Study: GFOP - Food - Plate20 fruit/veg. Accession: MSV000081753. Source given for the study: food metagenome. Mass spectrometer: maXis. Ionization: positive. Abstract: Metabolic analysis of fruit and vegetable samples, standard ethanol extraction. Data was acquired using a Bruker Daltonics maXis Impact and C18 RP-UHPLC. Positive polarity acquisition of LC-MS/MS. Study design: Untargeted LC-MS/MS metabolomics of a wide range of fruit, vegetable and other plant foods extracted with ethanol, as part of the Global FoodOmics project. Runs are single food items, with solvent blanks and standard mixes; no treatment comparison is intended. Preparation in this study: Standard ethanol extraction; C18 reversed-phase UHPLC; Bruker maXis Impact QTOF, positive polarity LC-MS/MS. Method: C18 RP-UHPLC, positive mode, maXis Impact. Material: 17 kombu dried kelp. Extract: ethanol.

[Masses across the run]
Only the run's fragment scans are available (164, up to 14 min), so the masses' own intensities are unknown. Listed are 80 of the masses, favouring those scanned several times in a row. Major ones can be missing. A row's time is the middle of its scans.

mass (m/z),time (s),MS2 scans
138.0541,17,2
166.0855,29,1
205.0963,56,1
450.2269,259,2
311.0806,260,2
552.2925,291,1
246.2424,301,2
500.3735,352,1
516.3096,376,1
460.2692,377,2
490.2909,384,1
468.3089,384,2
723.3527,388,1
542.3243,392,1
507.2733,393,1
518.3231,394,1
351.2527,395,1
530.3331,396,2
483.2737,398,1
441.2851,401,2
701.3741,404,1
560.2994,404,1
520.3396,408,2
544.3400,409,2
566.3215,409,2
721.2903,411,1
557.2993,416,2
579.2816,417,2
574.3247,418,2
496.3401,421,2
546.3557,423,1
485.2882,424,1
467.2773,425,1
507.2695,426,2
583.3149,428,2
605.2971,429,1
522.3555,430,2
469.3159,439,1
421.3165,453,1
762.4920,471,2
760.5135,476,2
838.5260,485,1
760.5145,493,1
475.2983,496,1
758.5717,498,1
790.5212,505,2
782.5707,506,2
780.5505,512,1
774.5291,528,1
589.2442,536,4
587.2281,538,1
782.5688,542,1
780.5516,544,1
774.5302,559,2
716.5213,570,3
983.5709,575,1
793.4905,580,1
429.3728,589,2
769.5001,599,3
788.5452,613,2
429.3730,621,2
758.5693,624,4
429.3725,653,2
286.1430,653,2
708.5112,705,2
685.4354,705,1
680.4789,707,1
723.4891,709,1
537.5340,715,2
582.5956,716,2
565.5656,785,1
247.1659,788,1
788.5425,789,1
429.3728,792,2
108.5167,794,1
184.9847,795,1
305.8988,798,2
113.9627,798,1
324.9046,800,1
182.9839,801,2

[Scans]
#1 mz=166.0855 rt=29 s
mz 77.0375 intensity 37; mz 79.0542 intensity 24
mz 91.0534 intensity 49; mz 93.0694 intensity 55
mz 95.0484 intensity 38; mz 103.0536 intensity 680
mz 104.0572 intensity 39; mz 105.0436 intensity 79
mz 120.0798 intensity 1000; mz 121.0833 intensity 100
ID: Phenylalanine, C9H11NO2, [M+H]+, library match (level 2). SMILES NC(Cc1ccccc1)C(=O)O.
Fragment ions:
- 79.0542 = C6H7+ from *c1ccccc1
- 91.0534 = C7H7+ benzyl/tropylium
- 93.0694 = C7H9+ from *Cc1ccccc1
- 95.0484 = C6H7O+ (loss of C3H5NO)
- 103.0536 = C8H7+ (loss of CH5NO2)
- 120.0798 = C8H10N+ phenylalanine immonium

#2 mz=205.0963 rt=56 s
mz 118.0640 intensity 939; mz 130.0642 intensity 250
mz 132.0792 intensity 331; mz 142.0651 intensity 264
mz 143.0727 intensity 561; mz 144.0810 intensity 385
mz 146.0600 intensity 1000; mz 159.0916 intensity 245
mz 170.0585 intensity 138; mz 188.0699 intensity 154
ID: [M+H]+ of Tryptophan (C11H12N2O2); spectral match. NC(Cc1c[nH]c2ccccc12)C(=O)O.
Fragment ions:
- 118.0640 = C8H8N+ from *c1c[nH]c2ccccc12
- 130.0642 = C9H8N+ indolylmethyl (quinolinium)
- 132.0792 = C9H10N+ from *Cc1c[nH]c2ccccc12
- 142.0651 = C10H8N+ (loss of CH5NO2)
- 144.0810 = C10H10N+ (loss of CH3NO2)
- 146.0600 = C9H8NO+ (loss of C2H5NO)
- 159.0916 = C10H11N2+ tryptophan immonium
- 170.0585 = C11H8NO+ (loss of H2O + NH3)
- 188.0699 = C11H10NO2+ (loss of NH3)

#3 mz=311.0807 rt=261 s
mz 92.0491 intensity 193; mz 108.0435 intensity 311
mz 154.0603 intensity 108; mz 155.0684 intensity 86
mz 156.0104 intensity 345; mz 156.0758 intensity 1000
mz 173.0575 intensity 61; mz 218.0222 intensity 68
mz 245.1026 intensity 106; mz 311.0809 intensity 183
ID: Likely Sulfadimethoxine, COc1cc(NS(=O)(=O)c2ccc(N)cc2)nc(OC)n1 (C12H14N4O4S, [M+H]+). (p = 0.79). Likely class: Benzene and substituted derivatives.
Ranked candidates for C12H14N4O4S [M+H]+:
- Sulfadimethoxine, COc1cc(NS(=O)(=O)c2ccc(N)cc2)nc(OC)n1 0.79
- sulphamoprine, COc1cc(OC)nc(NS(=O)(=O)c2ccc(N)cc2)n1 0.09
- Sulfadoxine, COc1ncnc(NS(=O)(=O)c2ccc(N)cc2)c1OC 0.05
- none of these 0.07
Fragment ions:
- 92.0491 = C6H6N+ from *c1ccc(N)cc1
- 108.0435 = C6H6NO+
- 154.0603 = C6H8N3O2+ from *Nc1cc(OC)nc(OC)n1
- 156.0104 = C6H6NO2S+ from *S(=O)(=O)c1ccc(N)cc1
- 156.0758 = C6H10N3O2+ from *Nc1cc(OC)nc(OC)n1
- 218.0222 = C6H8N3O4S+ from *S(=O)(=O)Nc1cc(OC)nc(OC)n1
- 245.1026 = C12H13N4O2+ (loss of H2O2S)
- 311.0809 = precursor

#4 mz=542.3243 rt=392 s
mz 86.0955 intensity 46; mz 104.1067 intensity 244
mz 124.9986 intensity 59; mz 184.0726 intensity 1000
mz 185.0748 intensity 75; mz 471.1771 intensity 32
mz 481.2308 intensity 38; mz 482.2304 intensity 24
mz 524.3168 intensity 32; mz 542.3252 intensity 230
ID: Level 3: LPC 20:5 | C28H48NO7P | [M+H]+.
Fragment ions:
- 86.0955 = C5H12N+
- 104.1067 = C5H14NO+
- 124.9986 = C2H6O4P+
- 184.0726 = C5H15NO4P+
- 542.3252 = precursor

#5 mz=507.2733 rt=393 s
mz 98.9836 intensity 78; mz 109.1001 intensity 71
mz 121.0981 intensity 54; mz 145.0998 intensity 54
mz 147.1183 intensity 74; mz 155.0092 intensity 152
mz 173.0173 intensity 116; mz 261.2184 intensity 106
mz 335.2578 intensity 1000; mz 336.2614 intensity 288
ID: Likely the lipid LPG 18:3 (C24H43O9P, [M+H]+). (p = 0.74).
Fragment ions:
- 98.9836 = H4O4P+
- 109.1001 = C8H13+
- 145.0998 = C11H13+
- 155.0092 = C3H8O5P+
- 261.2184 = C18H29O+
- 335.2578 = C21H35O3+

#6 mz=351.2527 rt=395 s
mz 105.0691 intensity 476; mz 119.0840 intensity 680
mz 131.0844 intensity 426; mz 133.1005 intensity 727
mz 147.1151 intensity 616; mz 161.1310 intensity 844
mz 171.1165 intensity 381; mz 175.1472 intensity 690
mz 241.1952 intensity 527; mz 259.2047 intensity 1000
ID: Likely the lipid MG 18:4 (C21H34O4, [M+H]+). (p = 0.71).
Fragment ions:
- 105.0691 = C8H9+
- 119.0840 = C9H11+
- 131.0844 = C10H11+
- 133.1005 = C10H13+
- 147.1151 = C11H15+
- 161.1310 = C12H17+
- 171.1165 = C13H15+
- 175.1472 = C13H19+
- 241.1952 = C18H25+
- 259.2047 = C18H27O+ (loss of C3H8O3)

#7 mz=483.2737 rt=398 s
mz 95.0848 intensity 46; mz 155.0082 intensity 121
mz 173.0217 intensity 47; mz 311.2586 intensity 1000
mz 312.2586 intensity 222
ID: Tentatively the lipid LPG 16:1 (C22H43O9P, [M+H]+). (p = 0.52).
Fragment ions:
- 95.0848 = C7H11+
- 311.2586 = C19H35O3+

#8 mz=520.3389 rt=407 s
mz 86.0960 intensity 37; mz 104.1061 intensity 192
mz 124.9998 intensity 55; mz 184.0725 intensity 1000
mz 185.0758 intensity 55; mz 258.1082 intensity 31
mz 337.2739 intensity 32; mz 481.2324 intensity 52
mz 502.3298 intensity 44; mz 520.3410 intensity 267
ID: Lipid: LPC 18:2 (C26H50NO7P, [M+H]+). The chain is known only by its carbons and double bonds.
Fragment ions:
- 104.1061 = C5H14NO+
- 124.9998 = C2H6O4P+
- 184.0725 = C5H15NO4P+
- 502.3298 = C26H49NO6P+ (loss of H2O)
- 520.3410 = precursor

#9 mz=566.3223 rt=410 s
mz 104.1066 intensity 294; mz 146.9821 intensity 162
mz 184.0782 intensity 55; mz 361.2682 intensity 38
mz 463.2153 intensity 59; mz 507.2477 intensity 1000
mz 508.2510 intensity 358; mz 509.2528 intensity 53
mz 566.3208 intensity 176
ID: Likely the lipid LPC 20:4 (C28H50NO7P, [M+Na]+). (p = 0.87).
Fragment ions:
- 104.1066 = C5H14NO+
- 507.2477 = C25H41NaO7P+ (loss of C3H9N)
- 566.3208 = precursor

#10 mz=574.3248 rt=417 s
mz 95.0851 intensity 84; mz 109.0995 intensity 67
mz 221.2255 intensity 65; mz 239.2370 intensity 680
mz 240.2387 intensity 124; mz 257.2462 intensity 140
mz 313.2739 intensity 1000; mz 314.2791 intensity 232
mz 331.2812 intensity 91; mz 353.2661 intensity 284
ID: Tentatively the lipid SQMG 16:0 (C25H48O11S, [M+NH4]+). (p = 0.52).
Fragment ions:
- 95.0851 = C7H11+
- 109.0995 = C8H13+
- 221.2255 = C16H29+
- 239.2370 = C16H31O+
- 257.2462 = C16H33O2+
- 313.2739 = C19H37O3+
- 331.2812 = C19H39O4+

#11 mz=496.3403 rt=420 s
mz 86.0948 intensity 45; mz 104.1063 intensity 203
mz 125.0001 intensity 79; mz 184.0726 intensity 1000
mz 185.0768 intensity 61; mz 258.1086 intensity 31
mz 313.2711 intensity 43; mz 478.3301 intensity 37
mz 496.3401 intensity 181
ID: Level 3: LPC 16:0 | C24H50NO7P | [M+H]+.
Fragment ions:
- 86.0948 = C5H12N+
- 104.1063 = C5H14NO+
- 125.0001 = C2H6O4P+
- 184.0726 = C5H15NO4P+
- 313.2711 = C19H37O3+
- 496.3401 = precursor

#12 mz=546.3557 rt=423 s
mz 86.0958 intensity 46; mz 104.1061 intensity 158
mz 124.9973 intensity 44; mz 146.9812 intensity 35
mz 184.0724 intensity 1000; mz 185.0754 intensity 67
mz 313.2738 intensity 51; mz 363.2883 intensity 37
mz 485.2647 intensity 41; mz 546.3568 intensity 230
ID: Likely the lipid LPC 20:3 (C28H52NO7P, [M+H]+). (p = 0.73).
Fragment ions:
- 86.0958 = C5H12N+
- 104.1061 = C5H14NO+
- 184.0724 = C5H15NO4P+
- 313.2738 = C19H37O3+
- 546.3568 = precursor

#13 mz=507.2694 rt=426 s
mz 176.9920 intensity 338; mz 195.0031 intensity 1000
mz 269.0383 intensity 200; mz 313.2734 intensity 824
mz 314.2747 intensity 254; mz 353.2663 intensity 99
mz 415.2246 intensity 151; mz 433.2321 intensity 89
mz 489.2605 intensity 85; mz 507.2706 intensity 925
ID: Lipid LPG 16:0 (C22H45O9P, [M+Na]+); chains and positions are not fixed. (p = 0.91).
Fragment ions:
- 176.9920 = C3H7NaO5P+
- 313.2734 = C19H37O3+
- 489.2605 = C22H43NaO8P+ (loss of H2O)
- 507.2706 = precursor

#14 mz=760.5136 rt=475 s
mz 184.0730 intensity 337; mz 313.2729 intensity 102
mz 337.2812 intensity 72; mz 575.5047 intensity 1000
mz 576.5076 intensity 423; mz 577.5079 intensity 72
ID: Lipid: PS 34:2 (C40H74NO10P, [M+H]+).
Fragment ions:
- 313.2729 = C19H37O3+
- 575.5047 = C37H67O4+

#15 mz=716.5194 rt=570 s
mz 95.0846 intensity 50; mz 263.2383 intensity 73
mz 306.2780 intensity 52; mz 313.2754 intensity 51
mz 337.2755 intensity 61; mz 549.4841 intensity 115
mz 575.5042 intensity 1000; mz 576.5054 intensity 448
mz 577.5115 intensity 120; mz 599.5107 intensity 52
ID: Level 3: PE 34:2 | C39H74NO8P | [M+H]+.
Fragment ions:
- 95.0846 = C7H11+
- 306.2780 = C20H36NO+
- 549.4841 = C35H65O4+
- 575.5042 = C37H67O4+
- 599.5107 = C36H72O4P+

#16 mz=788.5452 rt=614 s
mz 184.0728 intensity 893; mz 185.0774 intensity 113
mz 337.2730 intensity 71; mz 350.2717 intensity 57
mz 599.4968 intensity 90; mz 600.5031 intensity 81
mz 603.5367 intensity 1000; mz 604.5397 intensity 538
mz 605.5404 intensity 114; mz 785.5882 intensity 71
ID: Level 3: PS 36:2 | C42H78NO10P | [M+H]+.
Fragment ions:
- 337.2730 = C21H37O3+
- 603.5367 = C39H71O4+
- 604.5397 = C35H75NO4P+

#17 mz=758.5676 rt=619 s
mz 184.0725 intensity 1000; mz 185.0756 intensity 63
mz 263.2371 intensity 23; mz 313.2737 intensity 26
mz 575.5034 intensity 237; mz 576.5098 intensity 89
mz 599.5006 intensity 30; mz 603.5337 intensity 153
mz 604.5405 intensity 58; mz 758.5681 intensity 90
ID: [M+H]+ of PC 34:2, C42H80NO8P (rule-based lipid annotation). Only the total of carbons and double bonds is known.
Fragment ions:
- 184.0725 = C5H15NO4P+
- 603.5337 = C39H71O4+
- 604.5405 = C35H75NO4P+
- 758.5681 = precursor

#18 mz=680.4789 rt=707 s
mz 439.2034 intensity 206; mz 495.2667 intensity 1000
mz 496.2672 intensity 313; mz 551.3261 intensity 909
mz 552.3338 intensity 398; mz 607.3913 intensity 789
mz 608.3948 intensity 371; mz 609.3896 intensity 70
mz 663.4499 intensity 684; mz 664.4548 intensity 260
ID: Likely Tris(2,4-di-tert-butylphenyl)phosphate, CC(C)(C)c1ccc(OP(=O)(Oc2ccc(C(C)(C)C)cc2C(C)(C)C)Oc2ccc(C(C)(C)C)cc2C(C)(C)C)c(C(C)(C)C)c1 (C42H63O4P, [M+NH4]+). (p = 0.80). Likely class: Organic phosphoric acids and derivatives.
Ranked candidates for C42H63O4P [M+NH4]+:
- Tris(2,4-di-tert-butylphenyl)phosphate, CC(C)(C)c1ccc(OP(=O)(Oc2ccc(C(C)(C)C)cc2C(C)(C)C)Oc2ccc(C(C)(C)C)cc2C(C)(C)C)c(C(C)(C)C)c1 0.80
- none of these 0.20
Fragment ions:
- 439.2034 = C26H32O4P+
- 495.2667 = C30H40O4P+
- 551.3261 = C34H48O4P+
- 607.3913 = C38H56O4P+ (loss of C4H11N)
- 663.4499 = C42H64O4P+ (loss of NH3)

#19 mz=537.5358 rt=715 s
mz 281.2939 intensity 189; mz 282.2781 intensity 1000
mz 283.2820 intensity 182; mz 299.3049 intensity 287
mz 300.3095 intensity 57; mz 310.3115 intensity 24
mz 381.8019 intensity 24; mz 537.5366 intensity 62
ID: Tentatively N-[2-(hexadecanoylamino)ethyl]hexadecanamide, CCCCCCCCCCCCCCCC(=O)NCCNC(=O)CCCCCCCCCCCCCCC or a related isomer (C34H68N2O2, [M+H]+). (p = 0.68). Likely class: Fatty Acyls.
Fragment ions:
- 281.2939 = C18H37N2+
- 282.2781 = C18H36NO+
- 299.3049 = C18H39N2O+
- 537.5366 = precursor

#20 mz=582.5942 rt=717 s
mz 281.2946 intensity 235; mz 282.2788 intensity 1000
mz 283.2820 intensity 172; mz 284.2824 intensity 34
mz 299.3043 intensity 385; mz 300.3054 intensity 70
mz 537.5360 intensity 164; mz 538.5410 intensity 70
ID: Likely N-[2-(hexadecanoylamino)ethyl]octadecanamide, CCCCCCCCCCCCCCCCCC(=O)NCCNC(=O)CCCCCCCCCCCCCCC or a close isomer (C36H72N2O2, [M+NH4]+). (p = 0.71).
Fragment ions:
- 281.2946 = C18H37N2+
- 282.2788 = C18H36NO+
- 299.3043 = C18H39N2O+
- 537.5360 = C34H69N2O2+ (loss of C2H7N)

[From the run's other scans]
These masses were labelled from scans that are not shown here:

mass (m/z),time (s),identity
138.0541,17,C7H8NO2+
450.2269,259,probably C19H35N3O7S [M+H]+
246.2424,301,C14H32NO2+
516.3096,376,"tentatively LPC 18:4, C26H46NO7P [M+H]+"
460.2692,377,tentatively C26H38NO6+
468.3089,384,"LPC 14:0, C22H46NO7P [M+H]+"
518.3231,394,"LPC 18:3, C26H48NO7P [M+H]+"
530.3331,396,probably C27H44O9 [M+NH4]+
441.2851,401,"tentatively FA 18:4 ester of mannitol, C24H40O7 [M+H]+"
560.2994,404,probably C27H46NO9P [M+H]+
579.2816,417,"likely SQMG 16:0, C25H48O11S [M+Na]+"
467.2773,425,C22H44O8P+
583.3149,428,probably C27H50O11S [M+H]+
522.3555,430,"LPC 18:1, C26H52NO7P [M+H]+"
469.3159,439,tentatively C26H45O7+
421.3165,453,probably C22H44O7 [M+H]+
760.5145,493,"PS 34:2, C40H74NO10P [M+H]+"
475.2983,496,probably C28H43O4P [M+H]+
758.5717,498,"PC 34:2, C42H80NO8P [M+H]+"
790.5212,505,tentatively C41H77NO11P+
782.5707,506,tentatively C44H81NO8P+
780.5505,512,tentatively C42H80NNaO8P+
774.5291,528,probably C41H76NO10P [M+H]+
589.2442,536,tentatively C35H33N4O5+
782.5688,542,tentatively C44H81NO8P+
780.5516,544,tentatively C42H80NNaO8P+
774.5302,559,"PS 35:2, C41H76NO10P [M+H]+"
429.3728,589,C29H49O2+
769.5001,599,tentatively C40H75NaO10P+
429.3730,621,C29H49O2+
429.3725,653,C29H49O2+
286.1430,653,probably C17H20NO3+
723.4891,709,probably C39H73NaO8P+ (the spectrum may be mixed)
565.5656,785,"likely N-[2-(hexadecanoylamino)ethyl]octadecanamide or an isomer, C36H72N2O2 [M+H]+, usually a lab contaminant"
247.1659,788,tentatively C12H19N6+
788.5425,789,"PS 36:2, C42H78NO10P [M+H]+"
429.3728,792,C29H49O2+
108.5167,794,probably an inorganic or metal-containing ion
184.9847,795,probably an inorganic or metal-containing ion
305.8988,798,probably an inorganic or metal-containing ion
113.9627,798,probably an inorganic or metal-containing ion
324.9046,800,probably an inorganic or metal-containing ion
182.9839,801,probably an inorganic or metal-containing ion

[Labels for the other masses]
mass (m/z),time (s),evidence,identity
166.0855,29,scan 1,"putatively Phenylalanine, C9H11NO2 [M+H]+"
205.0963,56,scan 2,"putatively Tryptophan, C11H12N2O2 [M+H]+"
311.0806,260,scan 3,"likely Sulfadimethoxine, C12H14N4O4S [M+H]+, often an added standard"
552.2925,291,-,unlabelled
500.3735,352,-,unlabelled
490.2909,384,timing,probably [M+Na]+ of the molecule that gives 468.3089 (LPC 14:0)
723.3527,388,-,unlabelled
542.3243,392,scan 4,"LPC 20:5, C28H48NO7P [M+H]+"
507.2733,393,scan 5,"likely LPG 18:3, C24H43O9P [M+H]+"
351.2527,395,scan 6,"likely MG 18:4, C21H34O4 [M+H]+"
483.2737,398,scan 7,"tentatively LPG 16:1, C22H43O9P [M+H]+"
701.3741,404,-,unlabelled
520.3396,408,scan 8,"LPC 18:2, C26H50NO7P [M+H]+"
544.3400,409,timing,probably [M+H]+ of the molecule that gives 566.3215 (likely LPC 20:4)
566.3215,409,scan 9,"likely LPC 20:4, C28H50NO7P [M+Na]+"
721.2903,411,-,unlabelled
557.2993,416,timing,probably [M+H]+ of the molecule that gives 579.2816 (likely SQMG 16:0)
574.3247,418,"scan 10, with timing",probably [M+NH4]+ of the molecule that gives 579.2816 (likely SQMG 16:0)
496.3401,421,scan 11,"LPC 16:0, C24H50NO7P [M+H]+"
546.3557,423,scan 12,"likely LPC 20:3, C28H52NO7P [M+H]+"
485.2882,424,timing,probably [M+H]+ of the molecule that gives 507.2695 (LPG 16:0)
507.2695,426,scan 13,"LPG 16:0, C22H45O9P [M+Na]+"
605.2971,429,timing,probably [M+Na]+ of the molecule that gives 583.3149 (C27H50O11S)
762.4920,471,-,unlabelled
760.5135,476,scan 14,"PS 34:2, C40H74NO10P [M+H]+"
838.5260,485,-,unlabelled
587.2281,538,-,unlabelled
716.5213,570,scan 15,"PE 34:2, C39H74NO8P [M+H]+"
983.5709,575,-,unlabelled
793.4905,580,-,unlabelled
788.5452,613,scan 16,"PS 36:2, C42H78NO10P [M+H]+"
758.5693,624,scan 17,"PC 34:2, C42H80NO8P [M+H]+"
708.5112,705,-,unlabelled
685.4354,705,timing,"probably [M+Na]+ of the molecule that gives 680.4789 (likely Tris(2,4-di-tert-butylphenyl)phosphate), usually a lab contaminant"
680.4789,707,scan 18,"likely Tris(2,4-di-tert-butylphenyl)phosphate, C42H63O4P [M+NH4]+, usually a lab contaminant"
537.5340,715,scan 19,"tentatively N-[2-(hexadecanoylamino)ethyl]hexadecanamide or an isomer, C34H68N2O2 [M+H]+, usually a lab contaminant"
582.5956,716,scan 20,"likely N-[2-(hexadecanoylamino)ethyl]octadecanamide or an isomer, C36H72N2O2 [M+NH4]+, usually a lab contaminant"

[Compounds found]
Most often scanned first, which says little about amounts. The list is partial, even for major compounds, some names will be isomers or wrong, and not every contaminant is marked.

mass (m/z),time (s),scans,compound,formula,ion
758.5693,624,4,PC 34:2,C42H80NO8P,[M+H]+
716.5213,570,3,PE 34:2,C39H74NO8P,[M+H]+
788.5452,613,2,PS 36:2,C42H78NO10P,[M+H]+
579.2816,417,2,likely SQMG 16:0,C25H48O11S,[M+Na]+
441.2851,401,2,tentatively FA 18:4 ester of mannitol,C24H40O7,[M+H]+
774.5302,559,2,PS 35:2,C41H76NO10P,[M+H]+
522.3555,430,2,LPC 18:1,C26H52NO7P,[M+H]+
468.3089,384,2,LPC 14:0,C22H46NO7P,[M+H]+
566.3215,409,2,likely LPC 20:4,C28H50NO7P,[M+Na]+
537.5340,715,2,"tentatively N-[2-(hexadecanoylamino)ethyl]hexadecanamide or an isomer, usually a lab contaminant",C34H68N2O2,[M+H]+
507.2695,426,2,LPG 16:0,C22H45O9P,[M+Na]+
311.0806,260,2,"likely Sulfadimethoxine, often an added standard",C12H14N4O4S,[M+H]+
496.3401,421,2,LPC 16:0,C24H50NO7P,[M+H]+
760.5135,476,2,PS 34:2,C40H74NO10P,[M+H]+
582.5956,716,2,"likely N-[2-(hexadecanoylamino)ethyl]octadecanamide or an isomer, usually a lab contaminant",C36H72N2O2,[M+NH4]+
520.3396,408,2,LPC 18:2,C26H50NO7P,[M+H]+
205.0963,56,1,putatively Tryptophan,C11H12N2O2,[M+H]+
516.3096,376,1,tentatively LPC 18:4,C26H46NO7P,[M+H]+
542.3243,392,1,LPC 20:5,C28H48NO7P,[M+H]+
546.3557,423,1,likely LPC 20:3,C28H52NO7P,[M+H]+
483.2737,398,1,tentatively LPG 16:1,C22H43O9P,[M+H]+
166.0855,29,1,putatively Phenylalanine,C9H11NO2,[M+H]+
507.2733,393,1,likely LPG 18:3,C24H43O9P,[M+H]+
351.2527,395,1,likely MG 18:4,C21H34O4,[M+H]+
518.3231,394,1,LPC 18:3,C26H48NO7P,[M+H]+
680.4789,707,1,"likely Tris(2,4-di-tert-butylphenyl)phosphate, usually a lab contaminant",C42H63O4P,[M+NH4]+